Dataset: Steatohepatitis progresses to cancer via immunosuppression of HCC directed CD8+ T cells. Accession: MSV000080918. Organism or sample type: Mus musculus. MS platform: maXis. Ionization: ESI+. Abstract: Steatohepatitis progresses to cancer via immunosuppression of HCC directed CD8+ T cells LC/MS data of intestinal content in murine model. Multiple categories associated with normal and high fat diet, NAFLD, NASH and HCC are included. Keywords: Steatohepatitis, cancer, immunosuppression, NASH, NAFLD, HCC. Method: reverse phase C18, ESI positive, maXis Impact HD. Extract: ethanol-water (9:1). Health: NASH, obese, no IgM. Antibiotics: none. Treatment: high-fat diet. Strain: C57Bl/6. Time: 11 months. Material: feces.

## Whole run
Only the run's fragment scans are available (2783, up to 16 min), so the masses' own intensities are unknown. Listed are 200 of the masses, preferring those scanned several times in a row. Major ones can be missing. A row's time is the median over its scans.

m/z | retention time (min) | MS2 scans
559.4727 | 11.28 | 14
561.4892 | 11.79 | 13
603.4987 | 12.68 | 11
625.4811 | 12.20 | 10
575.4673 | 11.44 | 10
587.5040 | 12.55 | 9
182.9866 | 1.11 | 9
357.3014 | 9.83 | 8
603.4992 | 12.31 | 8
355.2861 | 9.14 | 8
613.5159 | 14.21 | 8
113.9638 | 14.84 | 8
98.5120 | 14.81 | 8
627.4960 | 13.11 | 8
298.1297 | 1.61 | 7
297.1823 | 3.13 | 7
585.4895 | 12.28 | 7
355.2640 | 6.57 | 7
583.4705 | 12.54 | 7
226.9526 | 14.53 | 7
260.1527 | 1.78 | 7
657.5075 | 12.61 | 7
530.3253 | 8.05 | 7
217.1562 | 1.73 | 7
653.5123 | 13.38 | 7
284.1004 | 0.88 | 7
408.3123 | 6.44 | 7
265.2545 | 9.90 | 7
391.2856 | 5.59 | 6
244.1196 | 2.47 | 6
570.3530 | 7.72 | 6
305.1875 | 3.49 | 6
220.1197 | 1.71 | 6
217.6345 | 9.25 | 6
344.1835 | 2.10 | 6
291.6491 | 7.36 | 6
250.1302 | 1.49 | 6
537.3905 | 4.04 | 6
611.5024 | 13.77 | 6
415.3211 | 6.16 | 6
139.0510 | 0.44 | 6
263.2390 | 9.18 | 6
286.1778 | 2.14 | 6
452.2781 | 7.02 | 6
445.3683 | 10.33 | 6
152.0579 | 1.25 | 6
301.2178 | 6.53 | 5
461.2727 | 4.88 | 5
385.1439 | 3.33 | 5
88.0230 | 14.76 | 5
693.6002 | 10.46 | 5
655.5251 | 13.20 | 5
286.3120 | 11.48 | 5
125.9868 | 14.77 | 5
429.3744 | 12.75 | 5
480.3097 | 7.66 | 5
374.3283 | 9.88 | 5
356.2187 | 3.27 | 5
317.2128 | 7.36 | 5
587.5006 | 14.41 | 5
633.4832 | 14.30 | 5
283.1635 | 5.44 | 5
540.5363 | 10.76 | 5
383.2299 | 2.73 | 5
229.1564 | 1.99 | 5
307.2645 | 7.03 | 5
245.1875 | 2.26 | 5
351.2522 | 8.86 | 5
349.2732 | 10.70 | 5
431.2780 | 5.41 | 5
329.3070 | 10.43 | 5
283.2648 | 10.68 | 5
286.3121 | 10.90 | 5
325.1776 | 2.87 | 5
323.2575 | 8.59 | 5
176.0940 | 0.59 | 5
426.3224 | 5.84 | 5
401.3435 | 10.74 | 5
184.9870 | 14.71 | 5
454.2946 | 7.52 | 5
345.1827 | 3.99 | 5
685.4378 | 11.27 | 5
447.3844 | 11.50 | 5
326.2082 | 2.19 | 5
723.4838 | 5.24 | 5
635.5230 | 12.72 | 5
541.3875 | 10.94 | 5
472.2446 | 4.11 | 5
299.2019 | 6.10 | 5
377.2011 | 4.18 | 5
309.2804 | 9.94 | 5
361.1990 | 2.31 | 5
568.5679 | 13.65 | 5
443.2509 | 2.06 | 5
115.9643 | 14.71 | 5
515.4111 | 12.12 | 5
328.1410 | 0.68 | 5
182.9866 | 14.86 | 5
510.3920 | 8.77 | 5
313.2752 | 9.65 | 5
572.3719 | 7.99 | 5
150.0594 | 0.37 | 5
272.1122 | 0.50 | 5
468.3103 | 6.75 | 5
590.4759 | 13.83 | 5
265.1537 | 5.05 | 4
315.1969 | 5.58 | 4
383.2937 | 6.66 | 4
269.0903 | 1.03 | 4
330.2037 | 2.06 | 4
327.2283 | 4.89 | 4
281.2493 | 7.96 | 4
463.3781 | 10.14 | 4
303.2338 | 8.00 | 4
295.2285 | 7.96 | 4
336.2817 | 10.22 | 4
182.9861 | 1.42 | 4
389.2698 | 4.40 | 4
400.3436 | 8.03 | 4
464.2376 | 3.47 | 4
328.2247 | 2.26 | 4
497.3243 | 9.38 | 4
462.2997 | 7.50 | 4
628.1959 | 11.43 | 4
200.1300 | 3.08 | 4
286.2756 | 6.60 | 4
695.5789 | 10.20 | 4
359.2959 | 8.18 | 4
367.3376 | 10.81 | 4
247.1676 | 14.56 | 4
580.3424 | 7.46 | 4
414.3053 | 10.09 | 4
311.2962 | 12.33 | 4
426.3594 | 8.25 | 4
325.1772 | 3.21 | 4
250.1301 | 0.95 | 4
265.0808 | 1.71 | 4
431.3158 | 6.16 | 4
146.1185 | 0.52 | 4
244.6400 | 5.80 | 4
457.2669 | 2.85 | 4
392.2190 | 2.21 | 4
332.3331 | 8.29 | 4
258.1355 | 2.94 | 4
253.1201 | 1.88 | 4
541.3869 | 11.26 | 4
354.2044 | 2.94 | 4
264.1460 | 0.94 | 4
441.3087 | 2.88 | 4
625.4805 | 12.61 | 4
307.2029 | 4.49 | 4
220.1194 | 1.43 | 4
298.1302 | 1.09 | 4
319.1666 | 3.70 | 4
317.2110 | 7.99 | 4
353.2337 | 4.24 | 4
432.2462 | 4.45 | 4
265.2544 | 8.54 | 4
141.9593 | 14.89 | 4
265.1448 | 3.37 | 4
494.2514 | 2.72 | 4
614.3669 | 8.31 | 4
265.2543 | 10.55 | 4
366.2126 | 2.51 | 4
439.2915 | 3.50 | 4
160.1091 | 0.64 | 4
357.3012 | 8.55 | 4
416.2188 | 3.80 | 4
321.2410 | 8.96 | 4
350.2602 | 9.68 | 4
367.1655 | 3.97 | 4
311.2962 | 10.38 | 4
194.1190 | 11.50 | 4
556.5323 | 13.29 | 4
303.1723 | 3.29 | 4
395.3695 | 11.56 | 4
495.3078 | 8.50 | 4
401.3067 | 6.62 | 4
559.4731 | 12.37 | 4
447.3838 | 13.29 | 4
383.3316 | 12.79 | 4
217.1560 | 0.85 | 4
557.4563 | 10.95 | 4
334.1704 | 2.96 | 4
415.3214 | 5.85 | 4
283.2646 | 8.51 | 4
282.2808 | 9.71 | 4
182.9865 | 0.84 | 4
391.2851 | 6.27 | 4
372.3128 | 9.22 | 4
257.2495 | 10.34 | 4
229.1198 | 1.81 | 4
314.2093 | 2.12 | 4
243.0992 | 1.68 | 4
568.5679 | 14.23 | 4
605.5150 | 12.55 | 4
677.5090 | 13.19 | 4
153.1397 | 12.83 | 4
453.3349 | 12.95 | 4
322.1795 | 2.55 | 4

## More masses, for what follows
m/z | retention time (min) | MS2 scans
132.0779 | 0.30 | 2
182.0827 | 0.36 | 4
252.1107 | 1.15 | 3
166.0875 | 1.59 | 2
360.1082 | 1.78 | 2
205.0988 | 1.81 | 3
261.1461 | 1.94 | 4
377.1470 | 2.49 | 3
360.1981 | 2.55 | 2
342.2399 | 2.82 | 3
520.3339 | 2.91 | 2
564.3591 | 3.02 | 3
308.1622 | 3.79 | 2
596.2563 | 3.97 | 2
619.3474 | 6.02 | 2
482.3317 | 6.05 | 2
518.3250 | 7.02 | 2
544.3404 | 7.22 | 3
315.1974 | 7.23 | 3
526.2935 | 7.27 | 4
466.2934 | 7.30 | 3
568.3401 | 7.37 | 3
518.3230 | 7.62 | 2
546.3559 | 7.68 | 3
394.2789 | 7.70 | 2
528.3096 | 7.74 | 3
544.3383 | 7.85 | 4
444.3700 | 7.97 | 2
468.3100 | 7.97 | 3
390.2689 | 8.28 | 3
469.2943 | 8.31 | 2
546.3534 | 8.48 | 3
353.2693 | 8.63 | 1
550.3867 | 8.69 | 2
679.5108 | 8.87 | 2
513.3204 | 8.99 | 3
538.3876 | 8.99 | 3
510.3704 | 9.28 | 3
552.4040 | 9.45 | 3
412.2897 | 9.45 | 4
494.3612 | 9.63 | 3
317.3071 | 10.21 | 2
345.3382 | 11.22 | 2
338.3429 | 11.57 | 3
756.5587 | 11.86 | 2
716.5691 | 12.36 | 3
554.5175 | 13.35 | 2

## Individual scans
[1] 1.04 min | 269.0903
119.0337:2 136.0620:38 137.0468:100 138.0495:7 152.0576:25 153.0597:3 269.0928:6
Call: Likely Inosine, O=c1nc[nH]c2c1ncn2C1OC(CO)C(O)C1O (C10H12N4O5, [M+H]+). Confidence 0.89. Class: Purine nucleosides.
Fragment ions: 136.0620 C4H10NO4+; 137.0468 C5H5N4O+
Possible structures for C10H12N4O5 [M+H]+ (probability): Inosine, O=c1nc[nH]c2c1ncn2C1OC(CO)C(O)C1O: 0.89; something else: 0.11

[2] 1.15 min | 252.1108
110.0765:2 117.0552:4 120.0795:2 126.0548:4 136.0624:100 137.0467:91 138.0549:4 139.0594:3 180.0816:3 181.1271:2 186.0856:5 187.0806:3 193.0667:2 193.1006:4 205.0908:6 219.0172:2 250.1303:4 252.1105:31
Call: Tentatively Deoxyadenosine, Nc1ncnc2c1ncn2C1CC(O)C(CO)O1 (C10H13N5O3, [M+H]+). Confidence 0.52.
Fragment ions: 117.0552 C5H9O3+; 126.0548 C6H8NO2+; 136.0624 C5H6N5+; 137.0467 C5H5N4O+; 252.1105 precursor
Possible structures for C10H13N5O3 [M+H]+ (probability): Deoxyadenosine, Nc1ncnc2c1ncn2C1CC(O)C(CO)O1: 0.52; cordycepin, Nc1ncnc2c1ncn2C1OC(CO)CC1O: 0.10; 5'-deoxyadenosine, CC1OC(n2cnc3c(N)ncnc32)C(O)C1O: 0.07; something else: 0.31

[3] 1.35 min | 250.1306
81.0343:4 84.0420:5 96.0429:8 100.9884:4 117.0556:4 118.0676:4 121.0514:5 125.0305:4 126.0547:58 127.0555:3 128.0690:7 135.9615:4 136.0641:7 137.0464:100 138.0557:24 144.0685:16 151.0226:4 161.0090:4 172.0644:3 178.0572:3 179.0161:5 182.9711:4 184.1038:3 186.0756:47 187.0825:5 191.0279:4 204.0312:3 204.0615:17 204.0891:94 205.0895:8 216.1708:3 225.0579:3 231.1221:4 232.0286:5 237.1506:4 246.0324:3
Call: Tentatively CCOC1OC(CO)C(O)C(O)C1NC(C)=O (C10H19NO6, [M+H]+). Confidence 0.65. Class: Organooxygen compounds.
Fragment ions: 81.0343 C5H5O+; 100.9884 C3HO4+; 121.0514 C4H9O4+; 126.0547 C6H8NO2+; 137.0464 C4H9O5+; 138.0557 C7H8NO2+; 186.0756 C8H12NO4+; 204.0891 C8H14NO5+ loss of C2H6O
Possible structures for C10H19NO6 [M+H]+ (probability): CCOC1OC(CO)C(O)C(O)C1NC(C)=O: 0.65; COC1OC(CO)C(O)C(OC)C1NC(C)=O: 0.03; something else: 0.32

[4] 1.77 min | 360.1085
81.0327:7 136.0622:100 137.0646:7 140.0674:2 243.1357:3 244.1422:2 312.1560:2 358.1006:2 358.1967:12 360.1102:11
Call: Tentatively CCOP(=O)(O)OCC1OC(n2cnc3c(N)ncnc32)CC1O or a related isomer (C12H18N5O6P, [M+H]+). This scan alone may not settle the call. Confidence 0.51.
Possible structures for C12H18N5O6P [M+H]+ (probability): CCOP(=O)(O)OCC1OC(n2cnc3c(N)ncnc32)CC1O: 0.36; something else: 0.64

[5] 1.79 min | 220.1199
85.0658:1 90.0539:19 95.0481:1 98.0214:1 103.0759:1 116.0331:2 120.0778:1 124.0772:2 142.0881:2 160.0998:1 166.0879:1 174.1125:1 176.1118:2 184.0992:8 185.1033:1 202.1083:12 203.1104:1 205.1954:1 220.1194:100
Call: pantothenic acid, C9H17NO5, [M+H]+, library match (level 2). SMILES CC(C)(CO)C(O)C(=O)NCCC(=O)O.
Fragment ions: 85.0658 C5H9O+; 90.0539 C3H8NO2+; 95.0481 C6H7O+; 103.0759 C5H11O2+; 124.0772 C7H10NO+; 142.0881 C7H12NO2+ loss of C2H6O3; 166.0879 C9H12NO2+ loss of 3 H2O; 174.1125 C8H16NO3+ loss of CH2O2; 184.0992 C9H14NO3+ loss of 2 H2O; 202.1083 C9H16NO4+ loss of H2O; 220.1194 precursor

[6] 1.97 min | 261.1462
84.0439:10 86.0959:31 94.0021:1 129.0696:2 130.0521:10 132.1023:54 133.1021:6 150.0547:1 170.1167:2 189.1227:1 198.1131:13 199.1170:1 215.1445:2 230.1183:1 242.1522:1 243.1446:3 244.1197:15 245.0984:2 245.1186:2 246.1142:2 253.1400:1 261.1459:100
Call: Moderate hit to gamma-Glutamylleucine, CC(C)CC(N=C(O)CCC(N)C(=O)O)C(=O)O; C11H20N2O5 as [M+H]+. The formula is firmer than the structure.
Fragment ions: 84.0439 C4H6NO+; 86.0959 C5H12N+; 132.1023 C6H14NO2+; 170.1167 C9H16NO2+ loss of C2H5NO3; 198.1131 C10H16NO3+ loss of CH5NO2; 244.1197 C11H18NO5+ loss of NH3; 261.1459 precursor

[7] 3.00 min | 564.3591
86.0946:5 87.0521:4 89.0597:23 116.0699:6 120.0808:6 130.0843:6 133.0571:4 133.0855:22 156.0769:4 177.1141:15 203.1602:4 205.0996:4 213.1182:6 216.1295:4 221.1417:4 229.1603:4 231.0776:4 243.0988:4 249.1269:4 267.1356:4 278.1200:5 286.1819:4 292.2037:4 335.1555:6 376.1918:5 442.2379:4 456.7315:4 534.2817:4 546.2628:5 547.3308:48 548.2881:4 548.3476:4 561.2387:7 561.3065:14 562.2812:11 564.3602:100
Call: Likely dodecaethylene glycol, OCCOCCOCCOCCOCCOCCOCCOCCOCCOCCOCCOCCO (C24H50O13, [M+NH4]+). Confidence 0.83.
Fragment ions: 89.0597 C4H9O2+; 133.0855 C6H13O3+; 177.1141 C8H17O4+; 229.1603 C16H21O+; 249.1269 C18H17O+; 286.1819 C18H24NO2+; 547.3308 C24H51O13+ loss of NH3; 564.3602 precursor
Possible structures for C24H50O13 [M+NH4]+ (probability): dodecaethylene glycol, OCCOCCOCCOCCOCCOCCOCCOCCOCCOCCOCCOCCO: 0.83; something else: 0.17

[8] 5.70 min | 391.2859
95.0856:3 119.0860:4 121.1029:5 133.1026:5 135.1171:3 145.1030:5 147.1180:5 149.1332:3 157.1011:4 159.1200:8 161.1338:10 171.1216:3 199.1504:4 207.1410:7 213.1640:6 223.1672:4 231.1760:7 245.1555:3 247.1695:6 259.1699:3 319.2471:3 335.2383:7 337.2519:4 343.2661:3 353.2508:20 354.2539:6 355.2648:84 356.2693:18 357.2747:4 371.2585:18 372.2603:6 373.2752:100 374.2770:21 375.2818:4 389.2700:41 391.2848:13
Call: C24H40O5, [M+H-H2O]+: cholic acid or an isomer (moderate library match). CC(CCC(=O)O)C1CCC2C3C(O)CC4CC(O)CCC4(C)C3CC(O)C12C.
Fragment ions: 95.0856 C7H11+; 119.0860 C9H11+; 121.1029 C9H13+; 133.1026 C10H13+; 135.1171 C10H15+; 145.1030 C11H13+; 147.1180 C11H15+; 149.1332 C11H17+; 157.1011 C12H13+; 161.1338 C12H17+; 199.1504 C15H19+; 213.1640 C16H21+; 245.1555 C16H21O2+; 247.1695 C16H23O2+; 259.1699 C17H23O2+; 337.2519 C24H33O+ loss of 3 H2O; 355.2648 C24H35O2+ loss of 2 H2O; 373.2752 C24H37O3+ loss of H2O; 391.2848 precursor

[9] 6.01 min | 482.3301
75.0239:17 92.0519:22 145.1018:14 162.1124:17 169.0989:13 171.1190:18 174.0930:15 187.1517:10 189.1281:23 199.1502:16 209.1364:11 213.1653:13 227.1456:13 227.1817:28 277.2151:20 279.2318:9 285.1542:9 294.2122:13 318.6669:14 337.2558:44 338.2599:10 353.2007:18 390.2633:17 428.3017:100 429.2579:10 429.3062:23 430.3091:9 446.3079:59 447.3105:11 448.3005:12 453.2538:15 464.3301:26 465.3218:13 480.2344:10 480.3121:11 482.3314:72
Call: Tentatively CSCCNC(=O)CCC(C)C1CCC2C3C(O)CC4CC(O)CCC4(C)C3CC(O)C12C or a related isomer (C27H47NO4S, [M+H]+). Confidence 0.52. Class: Steroids and steroid derivatives.
Fragment ions: 92.0519 C3H10NS+; 145.1018 C11H13+; 162.1124 C7H16NO3+; 171.1190 C13H15+; 174.0930 C11H12NO+; 187.1517 C11H23S+; 189.1281 C13H17O+; 199.1502 C15H19+; 209.1364 C13H21S+; 213.1653 C16H21+; 277.2151 C18H29O2+; 279.2318 C18H31O2+; 285.1542 C15H25O3S+; 294.2122 C14H32NO3S+; 390.2633 C23H36NO4+; 428.3017 C27H42NOS+ loss of 3 H2O; 446.3079 C27H44NO2S+ loss of 2 H2O; 482.3314 precursor
Possible structures for C27H47NO4S [M+H]+ (probability): CSCCNC(=O)CCC(C)C1CCC2C3C(O)CC4CC(O)CCC4(C)C3CC(O)C12C: 0.41; CSCCNC(=O)CCC(C)C1CCC2C3C(O)C(O)C4CC(O)CCC4(C)C3CCC12C: 0.12; something else: 0.47

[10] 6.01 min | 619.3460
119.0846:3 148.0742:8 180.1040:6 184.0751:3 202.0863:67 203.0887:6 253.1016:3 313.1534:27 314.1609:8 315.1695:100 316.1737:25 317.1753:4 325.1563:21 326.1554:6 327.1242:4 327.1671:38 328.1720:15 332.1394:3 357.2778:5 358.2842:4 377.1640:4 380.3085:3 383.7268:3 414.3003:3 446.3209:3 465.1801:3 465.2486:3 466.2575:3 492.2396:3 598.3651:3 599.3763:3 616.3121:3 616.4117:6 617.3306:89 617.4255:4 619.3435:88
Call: Tentatively Stercobilinogen, CCC1C(=O)NC(Cc2[nH]c(Cc3[nH]c(CC4NC(=O)C(C)C4CC)c(C)c3CCC(=O)O)c(CCC(=O)O)c2C)C1C (C33H48N4O6, [M+Na]+). Confidence 0.67. Class: Tetrapyrroles and derivatives.
Fragment ions: 148.0742 C7H11NNaO+; 180.1040 C10H14NO2+; 619.3435 precursor
Possible structures for C33H48N4O6 [M+Na]+ (probability): Stercobilinogen, CCC1C(=O)NC(Cc2[nH]c(Cc3[nH]c(CC4NC(=O)C(C)C4CC)c(C)c3CCC(=O)O)c(CCC(=O)O)c2C)C1C: 0.67; something else: 0.33

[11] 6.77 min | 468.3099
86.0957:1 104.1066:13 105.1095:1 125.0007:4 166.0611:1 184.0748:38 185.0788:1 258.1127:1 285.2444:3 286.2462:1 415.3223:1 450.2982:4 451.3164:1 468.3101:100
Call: lysophosphatidylcholine; LPC 14:0; C22H46NO7P; [M+H]+.
Fragment ions: 104.1066 C5H14NO+; 125.0007 C2H6O4P+; 285.2444 C17H33O3+; 450.2982 C22H45NO6P+ loss of H2O; 468.3101 precursor

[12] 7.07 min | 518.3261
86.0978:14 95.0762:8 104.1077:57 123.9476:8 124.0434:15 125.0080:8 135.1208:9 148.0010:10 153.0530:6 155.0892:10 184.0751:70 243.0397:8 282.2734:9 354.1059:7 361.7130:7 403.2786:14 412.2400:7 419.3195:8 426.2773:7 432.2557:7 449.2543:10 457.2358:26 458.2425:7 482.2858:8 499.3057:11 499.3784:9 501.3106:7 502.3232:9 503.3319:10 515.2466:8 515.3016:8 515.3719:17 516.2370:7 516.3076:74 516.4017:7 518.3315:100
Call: Level 3: LPC 18:3 | C26H48NO7P | [M+H]+.
Fragment ions: 86.0978 C5H12N+; 104.1077 C5H14NO+; 419.3195 C26H43O4+; 426.2773 C23H41NO4P+ loss of C3H8O3; 432.2557 C21H39NO6P+ loss of C5H10O; 518.3315 precursor

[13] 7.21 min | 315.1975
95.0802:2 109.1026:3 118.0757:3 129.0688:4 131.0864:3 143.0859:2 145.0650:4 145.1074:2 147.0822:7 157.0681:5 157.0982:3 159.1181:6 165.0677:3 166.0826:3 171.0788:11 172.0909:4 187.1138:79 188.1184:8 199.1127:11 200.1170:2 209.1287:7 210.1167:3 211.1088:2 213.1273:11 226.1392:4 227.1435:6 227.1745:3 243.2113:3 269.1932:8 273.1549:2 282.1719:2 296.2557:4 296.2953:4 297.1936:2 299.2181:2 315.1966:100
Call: [M+H]+ of C20H26O3. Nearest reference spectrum 1,4a-dimethyl-9-oxo-7-propan-2-yl-3,4,10,10a-tetrahydro-2H-phenanthrene-1-carboxylic acid, C1(C)(C(=O)O)CCCC2(C)c3ccc(C(C)C)cc3C(=O)CC12; the fit is partial, so an isomer is as likely.
Fragment ions: 109.1026 C8H13+; 131.0864 C10H11+; 143.0859 C11H11+; 145.0650 C10H9O+; 147.0822 C10H11O+; 159.1181 C12H15+; 187.1138 C13H15O+; 199.1127 C14H15O+; 213.1273 C15H17O+; 227.1435 C16H19O+ loss of C4H8O2; 269.1932 C19H25O+ loss of CH2O2; 315.1966 precursor

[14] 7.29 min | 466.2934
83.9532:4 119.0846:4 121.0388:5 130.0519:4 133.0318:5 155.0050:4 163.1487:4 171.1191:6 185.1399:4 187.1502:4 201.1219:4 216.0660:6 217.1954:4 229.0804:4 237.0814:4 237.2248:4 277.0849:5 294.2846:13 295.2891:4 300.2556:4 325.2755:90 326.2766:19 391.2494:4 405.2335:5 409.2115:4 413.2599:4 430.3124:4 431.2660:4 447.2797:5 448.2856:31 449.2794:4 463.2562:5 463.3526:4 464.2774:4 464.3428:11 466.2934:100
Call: Level 3: LPE 17:1 | C22H44NO7P | [M+H]+.
Fragment ions: 119.0846 C9H11+; 163.1487 C12H19+; 171.1191 C13H15+; 217.1954 C16H25+; 300.2556 C17H34NO3+; 325.2755 C20H37O3+; 448.2856 C22H43NO6P+ loss of H2O; 466.2934 precursor

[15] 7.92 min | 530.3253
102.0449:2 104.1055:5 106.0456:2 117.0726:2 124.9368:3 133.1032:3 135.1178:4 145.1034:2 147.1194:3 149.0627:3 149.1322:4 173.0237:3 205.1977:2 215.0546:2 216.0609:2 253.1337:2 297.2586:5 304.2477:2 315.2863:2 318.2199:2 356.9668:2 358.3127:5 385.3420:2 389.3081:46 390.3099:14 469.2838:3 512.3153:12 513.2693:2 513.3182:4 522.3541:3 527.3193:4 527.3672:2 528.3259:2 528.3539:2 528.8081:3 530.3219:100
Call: [M+H]+ of LPE 22:4, C27H48NO7P (rule-based lipid annotation). Double-bond position and branching are not determined.
Fragment ions: 133.1032 C10H13+; 135.1178 C10H15+; 149.1322 C11H17+; 205.1977 C15H25+; 297.2586 C22H33+; 304.2477 C16H34NO4+; 318.2199 C16H33NO3P+; 358.3127 C24H40NO+; 389.3081 C25H41O3+; 512.3153 C27H47NO6P+ loss of H2O; 530.3219 precursor

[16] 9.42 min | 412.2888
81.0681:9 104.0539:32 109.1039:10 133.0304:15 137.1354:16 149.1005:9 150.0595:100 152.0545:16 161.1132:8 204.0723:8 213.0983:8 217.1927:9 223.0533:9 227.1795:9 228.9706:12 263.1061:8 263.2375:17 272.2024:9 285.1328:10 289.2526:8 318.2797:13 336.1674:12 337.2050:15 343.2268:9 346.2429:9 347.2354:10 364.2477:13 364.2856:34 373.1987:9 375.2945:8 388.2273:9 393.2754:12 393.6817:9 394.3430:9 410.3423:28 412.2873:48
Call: Likely the lipid FA 18:2 amide of methionine (C23H41NO3S, [M+H]+). Confidence 0.75.
Fragment ions: 104.0539 C4H10NS+; 133.0304 C8H5O2+; 149.1005 C7H17OS+; 150.0595 C5H12NO2S+; 152.0545 C8H10NS+; 263.2375 C18H31O+; 289.2526 C20H33O+; 318.2797 C21H36NO+ loss of C2H6O2S; 346.2429 C18H36NO3S+ loss of C5H6; 364.2856 C22H38NO3+ loss of CH4S; 412.2873 precursor

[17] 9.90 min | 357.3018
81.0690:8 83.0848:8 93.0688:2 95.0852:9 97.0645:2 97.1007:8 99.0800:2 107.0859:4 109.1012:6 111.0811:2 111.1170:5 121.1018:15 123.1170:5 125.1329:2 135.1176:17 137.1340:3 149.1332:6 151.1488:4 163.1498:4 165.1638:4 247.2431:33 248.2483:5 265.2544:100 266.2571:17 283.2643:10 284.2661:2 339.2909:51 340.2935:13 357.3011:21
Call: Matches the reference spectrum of MG 18:1: C21H40O4, ion [M+H]+. (monoacylglycerol).
Fragment ions: 81.0690 C6H9+; 83.0848 C6H11+; 93.0688 C7H9+; 95.0852 C7H11+; 97.0645 C6H9O+; 97.1007 C7H13+; 99.0800 C6H11O+; 107.0859 C8H11+; 109.1012 C8H13+; 111.0811 C7H11O+; 111.1170 C8H15+; 121.1018 C9H13+; 123.1170 C9H15+; 125.1329 C9H17+; 135.1176 C10H15+; 137.1340 C10H17+; 149.1332 C11H17+; 151.1488 C11H19+; 163.1498 C12H19+; 165.1638 C12H21+; 247.2431 C18H31+; 265.2544 C18H33O+ loss of C3H8O3; 283.2643 C18H35O2+ loss of C3H6O2; 339.2909 C21H39O3+ loss of H2O; 357.3011 precursor

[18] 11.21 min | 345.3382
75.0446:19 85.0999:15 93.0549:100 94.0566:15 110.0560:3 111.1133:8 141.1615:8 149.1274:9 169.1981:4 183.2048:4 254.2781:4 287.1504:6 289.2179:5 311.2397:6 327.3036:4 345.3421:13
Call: Likely the lipid MG O-18:0 (C21H44O3, [M+H]+). This scan alone may not settle the call. Confidence 0.71.
Fragment ions: 75.0446 C3H7O2+; 93.0549 C3H9O3+

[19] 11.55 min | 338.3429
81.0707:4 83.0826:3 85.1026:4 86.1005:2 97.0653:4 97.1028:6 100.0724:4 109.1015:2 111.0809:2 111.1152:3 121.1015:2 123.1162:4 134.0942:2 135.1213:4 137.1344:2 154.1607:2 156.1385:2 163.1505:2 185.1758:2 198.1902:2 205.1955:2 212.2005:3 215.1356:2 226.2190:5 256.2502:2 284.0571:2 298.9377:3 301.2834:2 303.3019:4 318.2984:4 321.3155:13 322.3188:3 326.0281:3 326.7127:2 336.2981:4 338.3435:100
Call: Likely the lipid FA 22:1 amide (C22H43NO, [M+H]+).

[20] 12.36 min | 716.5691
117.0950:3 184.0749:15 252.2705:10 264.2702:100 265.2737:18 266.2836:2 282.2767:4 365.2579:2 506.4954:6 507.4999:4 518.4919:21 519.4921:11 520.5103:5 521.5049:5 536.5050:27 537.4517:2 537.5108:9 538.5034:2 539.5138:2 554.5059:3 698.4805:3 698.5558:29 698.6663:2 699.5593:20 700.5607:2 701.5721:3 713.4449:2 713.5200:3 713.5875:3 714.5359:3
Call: Tentative: HexCer 34:1;O3 (C40H77NO9, [M+H]+).
Fragment ions: 184.0749 C12H10NO+; 252.2705 C17H34N+; 264.2702 C18H34N+; 506.4954 C33H64NO2+; 518.4919 C34H64NO2+; 520.5103 C34H66NO2+; 536.5050 C34H66NO3+; 698.5558 C40H76NO8+ loss of H2O

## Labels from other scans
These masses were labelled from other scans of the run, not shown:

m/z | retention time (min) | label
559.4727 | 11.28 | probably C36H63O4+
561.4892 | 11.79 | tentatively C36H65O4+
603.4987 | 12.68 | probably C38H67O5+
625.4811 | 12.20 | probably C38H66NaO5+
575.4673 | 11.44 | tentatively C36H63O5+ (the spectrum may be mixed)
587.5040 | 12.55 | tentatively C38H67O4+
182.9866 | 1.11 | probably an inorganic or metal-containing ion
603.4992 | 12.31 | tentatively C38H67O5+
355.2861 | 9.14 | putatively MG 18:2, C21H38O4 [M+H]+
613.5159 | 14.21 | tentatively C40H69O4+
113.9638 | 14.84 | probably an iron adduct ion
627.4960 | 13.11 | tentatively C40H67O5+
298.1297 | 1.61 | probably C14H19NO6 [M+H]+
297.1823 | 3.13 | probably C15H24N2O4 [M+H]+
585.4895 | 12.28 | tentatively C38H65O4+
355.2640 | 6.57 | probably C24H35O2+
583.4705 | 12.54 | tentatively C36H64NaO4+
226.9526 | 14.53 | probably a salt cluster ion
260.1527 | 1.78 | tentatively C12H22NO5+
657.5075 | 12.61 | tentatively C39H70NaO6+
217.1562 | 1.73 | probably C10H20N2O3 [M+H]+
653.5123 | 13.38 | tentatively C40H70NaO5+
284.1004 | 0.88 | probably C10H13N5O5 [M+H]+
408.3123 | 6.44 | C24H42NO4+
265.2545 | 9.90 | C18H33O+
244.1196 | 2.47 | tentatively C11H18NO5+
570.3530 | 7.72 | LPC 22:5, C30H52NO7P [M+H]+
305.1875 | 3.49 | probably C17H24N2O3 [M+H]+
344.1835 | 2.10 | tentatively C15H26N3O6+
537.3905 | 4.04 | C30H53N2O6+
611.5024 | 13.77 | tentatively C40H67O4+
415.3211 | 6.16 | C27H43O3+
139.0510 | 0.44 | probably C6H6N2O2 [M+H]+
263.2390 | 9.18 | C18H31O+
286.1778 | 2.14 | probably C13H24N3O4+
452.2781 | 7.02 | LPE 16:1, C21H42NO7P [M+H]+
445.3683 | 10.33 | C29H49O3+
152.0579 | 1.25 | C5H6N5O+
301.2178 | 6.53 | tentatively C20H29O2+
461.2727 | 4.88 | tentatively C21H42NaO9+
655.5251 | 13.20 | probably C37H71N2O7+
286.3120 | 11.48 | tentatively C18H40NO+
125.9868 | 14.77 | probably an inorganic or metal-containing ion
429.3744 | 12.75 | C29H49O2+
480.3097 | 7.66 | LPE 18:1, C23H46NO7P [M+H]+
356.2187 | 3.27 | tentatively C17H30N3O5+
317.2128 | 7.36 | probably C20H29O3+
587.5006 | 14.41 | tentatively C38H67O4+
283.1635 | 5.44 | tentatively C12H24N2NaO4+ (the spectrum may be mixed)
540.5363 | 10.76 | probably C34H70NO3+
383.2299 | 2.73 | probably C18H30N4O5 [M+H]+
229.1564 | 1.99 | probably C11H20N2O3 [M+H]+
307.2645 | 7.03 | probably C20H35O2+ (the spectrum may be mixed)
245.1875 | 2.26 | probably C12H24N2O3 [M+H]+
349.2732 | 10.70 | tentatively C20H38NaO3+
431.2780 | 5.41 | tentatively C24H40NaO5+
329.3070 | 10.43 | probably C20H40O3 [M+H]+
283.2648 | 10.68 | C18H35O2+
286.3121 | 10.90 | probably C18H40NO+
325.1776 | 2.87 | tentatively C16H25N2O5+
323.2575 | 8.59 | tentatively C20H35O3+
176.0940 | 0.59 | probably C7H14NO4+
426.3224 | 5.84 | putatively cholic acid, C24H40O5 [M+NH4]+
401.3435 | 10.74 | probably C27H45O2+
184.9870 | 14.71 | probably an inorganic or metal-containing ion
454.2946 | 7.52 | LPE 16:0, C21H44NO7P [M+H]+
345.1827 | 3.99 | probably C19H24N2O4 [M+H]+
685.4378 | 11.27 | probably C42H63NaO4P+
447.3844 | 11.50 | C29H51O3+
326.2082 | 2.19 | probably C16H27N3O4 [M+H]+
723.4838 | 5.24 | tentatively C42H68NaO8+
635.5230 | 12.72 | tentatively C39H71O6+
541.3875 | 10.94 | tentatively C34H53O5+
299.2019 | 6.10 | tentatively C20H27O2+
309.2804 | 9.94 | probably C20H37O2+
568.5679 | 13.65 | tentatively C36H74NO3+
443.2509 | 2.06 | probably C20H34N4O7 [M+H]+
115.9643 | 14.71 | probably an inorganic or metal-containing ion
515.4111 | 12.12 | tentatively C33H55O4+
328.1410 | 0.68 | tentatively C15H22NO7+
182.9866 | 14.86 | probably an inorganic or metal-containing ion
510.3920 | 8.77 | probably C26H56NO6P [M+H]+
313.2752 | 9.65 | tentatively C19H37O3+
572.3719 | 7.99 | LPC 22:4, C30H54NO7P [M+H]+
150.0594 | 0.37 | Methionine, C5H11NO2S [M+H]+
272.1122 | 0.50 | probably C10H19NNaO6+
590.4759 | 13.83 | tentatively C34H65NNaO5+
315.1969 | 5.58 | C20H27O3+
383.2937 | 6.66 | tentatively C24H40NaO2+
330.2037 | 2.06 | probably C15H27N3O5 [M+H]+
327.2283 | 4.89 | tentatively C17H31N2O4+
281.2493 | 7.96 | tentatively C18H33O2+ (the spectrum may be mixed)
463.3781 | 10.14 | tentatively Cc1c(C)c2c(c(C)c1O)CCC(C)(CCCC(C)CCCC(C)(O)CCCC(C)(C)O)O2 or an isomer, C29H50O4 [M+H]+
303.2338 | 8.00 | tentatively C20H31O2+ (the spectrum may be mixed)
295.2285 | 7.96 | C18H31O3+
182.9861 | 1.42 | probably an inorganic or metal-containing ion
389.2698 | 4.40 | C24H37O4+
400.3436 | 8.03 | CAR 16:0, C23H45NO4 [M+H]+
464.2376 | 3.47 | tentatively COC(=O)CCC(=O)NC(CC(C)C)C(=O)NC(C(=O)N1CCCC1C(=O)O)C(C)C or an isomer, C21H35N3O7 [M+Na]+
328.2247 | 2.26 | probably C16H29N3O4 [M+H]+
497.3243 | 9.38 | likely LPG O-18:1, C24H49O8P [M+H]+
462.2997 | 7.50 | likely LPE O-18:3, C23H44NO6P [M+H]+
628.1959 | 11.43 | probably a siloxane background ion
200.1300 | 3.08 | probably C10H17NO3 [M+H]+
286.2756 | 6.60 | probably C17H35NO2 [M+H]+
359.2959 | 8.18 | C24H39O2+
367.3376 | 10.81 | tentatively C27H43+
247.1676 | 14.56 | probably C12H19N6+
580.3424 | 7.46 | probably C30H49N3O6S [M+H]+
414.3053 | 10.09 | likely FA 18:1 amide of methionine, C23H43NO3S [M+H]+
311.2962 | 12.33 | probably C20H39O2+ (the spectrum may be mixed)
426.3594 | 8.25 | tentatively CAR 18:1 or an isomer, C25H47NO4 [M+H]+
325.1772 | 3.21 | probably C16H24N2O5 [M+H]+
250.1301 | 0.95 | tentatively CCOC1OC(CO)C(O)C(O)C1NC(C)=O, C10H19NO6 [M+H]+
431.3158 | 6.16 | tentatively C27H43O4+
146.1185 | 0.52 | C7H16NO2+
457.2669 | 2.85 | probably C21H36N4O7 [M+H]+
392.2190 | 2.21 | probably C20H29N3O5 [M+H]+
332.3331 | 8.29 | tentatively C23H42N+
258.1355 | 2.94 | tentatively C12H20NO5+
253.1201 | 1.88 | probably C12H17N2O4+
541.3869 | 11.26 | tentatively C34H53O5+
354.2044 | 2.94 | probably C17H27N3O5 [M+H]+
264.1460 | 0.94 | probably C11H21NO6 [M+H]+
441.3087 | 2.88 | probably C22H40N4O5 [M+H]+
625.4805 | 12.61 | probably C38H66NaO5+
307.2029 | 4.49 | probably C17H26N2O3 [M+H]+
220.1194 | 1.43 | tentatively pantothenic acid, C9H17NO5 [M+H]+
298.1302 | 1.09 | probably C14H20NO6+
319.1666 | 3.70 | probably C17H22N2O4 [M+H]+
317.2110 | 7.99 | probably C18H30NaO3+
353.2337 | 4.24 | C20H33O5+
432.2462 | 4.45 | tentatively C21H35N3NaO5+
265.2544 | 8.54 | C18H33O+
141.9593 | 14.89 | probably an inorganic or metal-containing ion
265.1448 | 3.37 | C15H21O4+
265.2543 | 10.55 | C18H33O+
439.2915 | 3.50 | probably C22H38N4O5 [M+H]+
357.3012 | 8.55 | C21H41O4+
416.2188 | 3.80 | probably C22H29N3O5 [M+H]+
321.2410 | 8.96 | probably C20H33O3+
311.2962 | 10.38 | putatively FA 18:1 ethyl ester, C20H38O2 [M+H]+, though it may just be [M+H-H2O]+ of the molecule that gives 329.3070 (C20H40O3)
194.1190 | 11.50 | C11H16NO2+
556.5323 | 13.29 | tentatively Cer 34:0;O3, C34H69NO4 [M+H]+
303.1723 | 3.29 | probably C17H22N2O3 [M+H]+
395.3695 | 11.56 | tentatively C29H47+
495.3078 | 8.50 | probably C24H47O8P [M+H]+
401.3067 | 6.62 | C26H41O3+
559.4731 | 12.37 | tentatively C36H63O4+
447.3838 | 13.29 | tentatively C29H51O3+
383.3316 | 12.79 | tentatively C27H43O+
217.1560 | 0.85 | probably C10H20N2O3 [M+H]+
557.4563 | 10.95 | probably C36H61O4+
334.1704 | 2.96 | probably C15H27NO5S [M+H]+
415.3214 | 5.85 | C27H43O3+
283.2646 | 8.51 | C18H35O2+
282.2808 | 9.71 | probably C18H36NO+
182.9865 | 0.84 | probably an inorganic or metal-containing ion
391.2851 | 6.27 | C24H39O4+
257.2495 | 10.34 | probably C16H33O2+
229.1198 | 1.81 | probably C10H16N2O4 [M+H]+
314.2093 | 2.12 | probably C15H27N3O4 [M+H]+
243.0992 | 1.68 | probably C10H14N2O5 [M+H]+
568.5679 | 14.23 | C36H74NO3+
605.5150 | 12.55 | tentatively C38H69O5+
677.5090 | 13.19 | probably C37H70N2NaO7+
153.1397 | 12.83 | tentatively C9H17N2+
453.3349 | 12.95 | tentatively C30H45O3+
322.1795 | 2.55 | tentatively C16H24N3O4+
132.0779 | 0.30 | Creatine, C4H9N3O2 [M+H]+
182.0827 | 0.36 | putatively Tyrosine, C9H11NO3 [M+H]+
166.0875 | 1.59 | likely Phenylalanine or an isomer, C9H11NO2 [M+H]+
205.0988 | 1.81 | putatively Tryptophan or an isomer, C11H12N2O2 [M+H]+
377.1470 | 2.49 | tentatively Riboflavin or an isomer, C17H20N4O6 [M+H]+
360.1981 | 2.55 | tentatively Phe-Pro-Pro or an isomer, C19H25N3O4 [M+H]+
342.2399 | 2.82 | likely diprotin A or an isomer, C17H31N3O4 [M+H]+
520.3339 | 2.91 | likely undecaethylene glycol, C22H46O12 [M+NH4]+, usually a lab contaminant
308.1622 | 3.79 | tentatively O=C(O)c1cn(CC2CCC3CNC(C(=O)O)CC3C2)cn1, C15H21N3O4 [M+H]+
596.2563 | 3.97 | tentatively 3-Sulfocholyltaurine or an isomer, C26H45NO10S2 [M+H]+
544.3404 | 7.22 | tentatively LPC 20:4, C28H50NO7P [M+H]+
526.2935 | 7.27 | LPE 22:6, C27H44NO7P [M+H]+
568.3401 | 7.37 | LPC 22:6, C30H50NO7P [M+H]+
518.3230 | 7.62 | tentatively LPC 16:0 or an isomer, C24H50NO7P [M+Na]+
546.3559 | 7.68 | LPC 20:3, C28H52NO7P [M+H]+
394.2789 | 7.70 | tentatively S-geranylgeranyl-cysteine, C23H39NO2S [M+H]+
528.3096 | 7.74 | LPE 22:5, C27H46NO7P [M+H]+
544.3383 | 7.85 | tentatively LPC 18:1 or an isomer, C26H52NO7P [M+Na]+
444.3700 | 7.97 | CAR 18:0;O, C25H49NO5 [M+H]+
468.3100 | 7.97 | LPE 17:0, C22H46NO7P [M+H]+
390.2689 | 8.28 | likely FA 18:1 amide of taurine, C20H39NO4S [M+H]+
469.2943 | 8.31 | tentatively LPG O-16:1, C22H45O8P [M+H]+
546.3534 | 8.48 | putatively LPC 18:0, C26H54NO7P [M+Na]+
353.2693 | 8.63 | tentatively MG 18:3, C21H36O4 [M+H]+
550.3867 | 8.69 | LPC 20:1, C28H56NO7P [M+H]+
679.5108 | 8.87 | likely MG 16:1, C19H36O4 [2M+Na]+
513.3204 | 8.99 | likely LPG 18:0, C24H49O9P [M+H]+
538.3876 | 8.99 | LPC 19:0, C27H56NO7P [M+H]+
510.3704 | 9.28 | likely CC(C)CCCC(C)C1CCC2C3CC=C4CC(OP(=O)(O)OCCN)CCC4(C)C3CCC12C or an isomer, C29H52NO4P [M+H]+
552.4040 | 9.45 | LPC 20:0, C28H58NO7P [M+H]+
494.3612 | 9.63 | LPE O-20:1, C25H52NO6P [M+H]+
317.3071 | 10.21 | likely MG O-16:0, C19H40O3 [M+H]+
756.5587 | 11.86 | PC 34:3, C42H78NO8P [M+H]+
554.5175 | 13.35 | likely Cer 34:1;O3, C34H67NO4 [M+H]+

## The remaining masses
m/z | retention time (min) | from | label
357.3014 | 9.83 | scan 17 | putatively MG 18:1, C21H40O4 [M+H]+
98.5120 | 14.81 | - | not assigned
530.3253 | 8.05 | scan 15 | LPE 22:4, C27H48NO7P [M+H]+
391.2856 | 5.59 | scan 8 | tentatively cholic acid or an isomer, C24H40O5 [M+H-H2O]+
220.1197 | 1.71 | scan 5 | putatively pantothenic acid, C9H17NO5 [M+H]+
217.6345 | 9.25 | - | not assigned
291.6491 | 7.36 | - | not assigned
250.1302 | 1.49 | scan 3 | tentatively CCOC1OC(CO)C(O)C(O)C1NC(C)=O, C10H19NO6 [M+H]+
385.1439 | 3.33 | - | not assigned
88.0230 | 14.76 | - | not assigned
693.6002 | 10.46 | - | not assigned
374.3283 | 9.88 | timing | probably [M+NH4]+ of the molecule that gives 357.3014 (putatively MG 18:1)
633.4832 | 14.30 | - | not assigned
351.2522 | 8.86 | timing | probably [M+Na]+ of the molecule that gives 679.5108 (likely MG 16:1)
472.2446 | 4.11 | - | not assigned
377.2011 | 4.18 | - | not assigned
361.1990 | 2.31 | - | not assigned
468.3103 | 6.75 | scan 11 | LPC 14:0, C22H46NO7P [M+H]+
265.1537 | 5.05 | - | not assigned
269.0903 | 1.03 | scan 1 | likely Inosine, C10H12N4O5 [M+H]+
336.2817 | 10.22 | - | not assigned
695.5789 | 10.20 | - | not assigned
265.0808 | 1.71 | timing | probably [M+Na]+ of the molecule that gives 243.0992 (C10H14N2O5)
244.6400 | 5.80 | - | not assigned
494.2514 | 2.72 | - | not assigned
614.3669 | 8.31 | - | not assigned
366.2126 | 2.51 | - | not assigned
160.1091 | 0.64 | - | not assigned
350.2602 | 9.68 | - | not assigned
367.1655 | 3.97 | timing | probably [M+Na]+ of the molecule that gives 345.1827 (C19H24N2O4)
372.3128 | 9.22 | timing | probably [M+NH4]+ of the molecule that gives 355.2861 (putatively MG 18:2)
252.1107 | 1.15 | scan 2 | tentatively Deoxyadenosine, C10H13N5O3 [M+H]+
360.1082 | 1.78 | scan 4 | tentatively CCOP(=O)(O)OCC1OC(n2cnc3c(N)ncnc32)CC1O or an isomer, C12H18N5O6P [M+H]+
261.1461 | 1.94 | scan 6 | tentatively gamma-Glutamylleucine or an isomer, C11H20N2O5 [M+H]+
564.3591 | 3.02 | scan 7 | likely dodecaethylene glycol, C24H50O13 [M+NH4]+, usually a lab contaminant
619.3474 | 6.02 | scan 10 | tentatively Stercobilinogen, C33H48N4O6 [M+Na]+
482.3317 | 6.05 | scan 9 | tentatively CSCCNC(=O)CCC(C)C1CCC2C3C(O)CC4CC(O)CCC4(C)C3CC(O)C12C or an isomer, C27H47NO4S [M+H]+
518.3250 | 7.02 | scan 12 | LPC 18:3, C26H48NO7P [M+H]+
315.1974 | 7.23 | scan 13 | tentatively 1,4a-dimethyl-9-oxo-7-propan-2-yl-3,4,10,10a-tetrahydro-2H-phenanthrene-1-carboxylic acid or an isomer, C20H26O3 [M+H]+
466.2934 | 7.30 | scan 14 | LPE 17:1, C22H44NO7P [M+H]+
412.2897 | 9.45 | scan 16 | likely FA 18:2 amide of methionine, C23H41NO3S [M+H]+
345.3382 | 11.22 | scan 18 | likely MG O-18:0, C21H44O3 [M+H]+
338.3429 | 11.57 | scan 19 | likely FA 22:1 amide, C22H43NO [M+H]+, usually a lab contaminant
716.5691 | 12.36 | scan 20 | tentatively HexCer 34:1;O3 or an isomer, C40H77NO9 [M+H]+

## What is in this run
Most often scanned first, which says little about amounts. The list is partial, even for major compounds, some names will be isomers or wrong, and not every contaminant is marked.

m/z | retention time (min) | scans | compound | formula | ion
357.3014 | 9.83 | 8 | putatively MG 18:1 | C21H40O4 | [M+H]+
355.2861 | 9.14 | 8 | putatively MG 18:2 | C21H38O4 | [M+H]+
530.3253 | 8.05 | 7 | LPE 22:4 | C27H48NO7P | [M+H]+
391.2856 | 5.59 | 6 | tentatively cholic acid or an isomer | C24H40O5 | [M+H-H2O]+
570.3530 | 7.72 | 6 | LPC 22:5 | C30H52NO7P | [M+H]+
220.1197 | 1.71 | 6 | putatively pantothenic acid | C9H17NO5 | [M+H]+
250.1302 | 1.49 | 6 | tentatively CCOC1OC(CO)C(O)C(O)C1NC(C)=O | C10H19NO6 | [M+H]+
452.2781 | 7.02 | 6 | LPE 16:1 | C21H42NO7P | [M+H]+
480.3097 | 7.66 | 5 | LPE 18:1 | C23H46NO7P | [M+H]+
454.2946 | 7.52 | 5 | LPE 16:0 | C21H44NO7P | [M+H]+
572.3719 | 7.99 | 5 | LPC 22:4 | C30H54NO7P | [M+H]+
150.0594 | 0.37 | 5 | Methionine | C5H11NO2S | [M+H]+
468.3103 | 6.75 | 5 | LPC 14:0 | C22H46NO7P | [M+H]+
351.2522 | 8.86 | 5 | likely MG 16:1 | C19H36O4 | probably [M+Na]+
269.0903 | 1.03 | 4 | likely Inosine | C10H12N4O5 | [M+H]+
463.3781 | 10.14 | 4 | tentatively Cc1c(C)c2c(c(C)c1O)CCC(C)(CCCC(C)CCCC(C)(O)CCCC(C)(C)O)O2 or an isomer | C29H50O4 | [M+H]+
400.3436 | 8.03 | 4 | CAR 16:0 | C23H45NO4 | [M+H]+
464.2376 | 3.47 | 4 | tentatively COC(=O)CCC(=O)NC(CC(C)C)C(=O)NC(C(=O)N1CCCC1C(=O)O)C(C)C or an isomer | C21H35N3O7 | [M+Na]+
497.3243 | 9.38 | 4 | likely LPG O-18:1 | C24H49O8P | [M+H]+
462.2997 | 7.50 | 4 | likely LPE O-18:3 | C23H44NO6P | [M+H]+
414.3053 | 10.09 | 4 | likely FA 18:1 amide of methionine | C23H43NO3S | [M+H]+
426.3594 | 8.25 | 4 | tentatively CAR 18:1 or an isomer | C25H47NO4 | [M+H]+
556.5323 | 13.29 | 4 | tentatively Cer 34:0;O3 | C34H69NO4 | [M+H]+
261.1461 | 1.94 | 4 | tentatively gamma-Glutamylleucine or an isomer | C11H20N2O5 | [M+H]+
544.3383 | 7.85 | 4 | tentatively LPC 18:1 or an isomer | C26H52NO7P | [M+Na]+
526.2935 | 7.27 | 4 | LPE 22:6 | C27H44NO7P | [M+H]+
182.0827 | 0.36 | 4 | putatively Tyrosine | C9H11NO3 | [M+H]+
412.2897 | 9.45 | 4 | likely FA 18:2 amide of methionine | C23H41NO3S | [M+H]+
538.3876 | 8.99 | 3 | LPC 19:0 | C27H56NO7P | [M+H]+
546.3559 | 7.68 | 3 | LPC 20:3 | C28H52NO7P | [M+H]+
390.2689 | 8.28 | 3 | likely FA 18:1 amide of taurine | C20H39NO4S | [M+H]+
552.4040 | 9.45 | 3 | LPC 20:0 | C28H58NO7P | [M+H]+
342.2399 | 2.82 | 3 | likely diprotin A or an isomer | C17H31N3O4 | [M+H]+
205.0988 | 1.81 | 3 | putatively Tryptophan or an isomer | C11H12N2O2 | [M+H]+
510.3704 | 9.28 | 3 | likely CC(C)CCCC(C)C1CCC2C3CC=C4CC(OP(=O)(O)OCCN)CCC4(C)C3CCC12C or an isomer | C29H52NO4P | [M+H]+
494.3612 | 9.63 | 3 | LPE O-20:1 | C25H52NO6P | [M+H]+
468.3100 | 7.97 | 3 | LPE 17:0 | C22H46NO7P | [M+H]+
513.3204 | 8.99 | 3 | likely LPG 18:0 | C24H49O9P | [M+H]+
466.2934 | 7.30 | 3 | LPE 17:1 | C22H44NO7P | [M+H]+
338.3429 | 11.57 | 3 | likely FA 22:1 amide, usually a lab contaminant | C22H43NO | [M+H]+
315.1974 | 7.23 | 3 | tentatively 1,4a-dimethyl-9-oxo-7-propan-2-yl-3,4,10,10a-tetrahydro-2H-phenanthrene-1-carboxylic acid or an isomer | C20H26O3 | [M+H]+
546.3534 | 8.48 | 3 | putatively LPC 18:0 | C26H54NO7P | [M+Na]+
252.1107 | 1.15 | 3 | tentatively Deoxyadenosine | C10H13N5O3 | [M+H]+
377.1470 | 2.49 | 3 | tentatively Riboflavin or an isomer | C17H20N4O6 | [M+H]+
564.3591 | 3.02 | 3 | likely dodecaethylene glycol, usually a lab contaminant | C24H50O13 | [M+NH4]+
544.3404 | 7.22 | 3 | tentatively LPC 20:4 | C28H50NO7P | [M+H]+
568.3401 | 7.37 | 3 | LPC 22:6 | C30H50NO7P | [M+H]+
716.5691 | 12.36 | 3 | tentatively HexCer 34:1;O3 or an isomer | C40H77NO9 | [M+H]+
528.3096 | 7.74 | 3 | LPE 22:5 | C27H46NO7P | [M+H]+
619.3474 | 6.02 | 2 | tentatively Stercobilinogen | C33H48N4O6 | [M+Na]+
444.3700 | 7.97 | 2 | CAR 18:0;O | C25H49NO5 | [M+H]+
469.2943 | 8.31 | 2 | tentatively LPG O-16:1 | C22H45O8P | [M+H]+
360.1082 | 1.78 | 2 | tentatively CCOP(=O)(O)OCC1OC(n2cnc3c(N)ncnc32)CC1O or an isomer | C12H18N5O6P | [M+H]+
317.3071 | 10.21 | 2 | likely MG O-16:0 | C19H40O3 | [M+H]+
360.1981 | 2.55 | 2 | tentatively Phe-Pro-Pro or an isomer | C19H25N3O4 | [M+H]+
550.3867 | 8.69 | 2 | LPC 20:1 | C28H56NO7P | [M+H]+
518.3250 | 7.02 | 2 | LPC 18:3 | C26H48NO7P | [M+H]+
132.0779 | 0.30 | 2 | Creatine | C4H9N3O2 | [M+H]+
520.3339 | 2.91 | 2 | likely undecaethylene glycol, usually a lab contaminant | C22H46O12 | [M+NH4]+
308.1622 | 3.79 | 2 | tentatively O=C(O)c1cn(CC2CCC3CNC(C(=O)O)CC3C2)cn1 | C15H21N3O4 | [M+H]+
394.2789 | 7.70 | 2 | tentatively S-geranylgeranyl-cysteine | C23H39NO2S | [M+H]+
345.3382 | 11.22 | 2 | likely MG O-18:0 | C21H44O3 | [M+H]+
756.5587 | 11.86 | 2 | PC 34:3 | C42H78NO8P | [M+H]+
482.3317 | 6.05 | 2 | tentatively CSCCNC(=O)CCC(C)C1CCC2C3C(O)CC4CC(O)CCC4(C)C3CC(O)C12C or an isomer | C27H47NO4S | [M+H]+
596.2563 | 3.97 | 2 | tentatively 3-Sulfocholyltaurine or an isomer | C26H45NO10S2 | [M+H]+
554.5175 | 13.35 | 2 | likely Cer 34:1;O3 | C34H67NO4 | [M+H]+
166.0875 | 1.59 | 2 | likely Phenylalanine or an isomer | C9H11NO2 | [M+H]+
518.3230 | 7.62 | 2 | tentatively LPC 16:0 or an isomer | C24H50NO7P | [M+Na]+
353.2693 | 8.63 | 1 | tentatively MG 18:3 | C21H36O4 | [M+H]+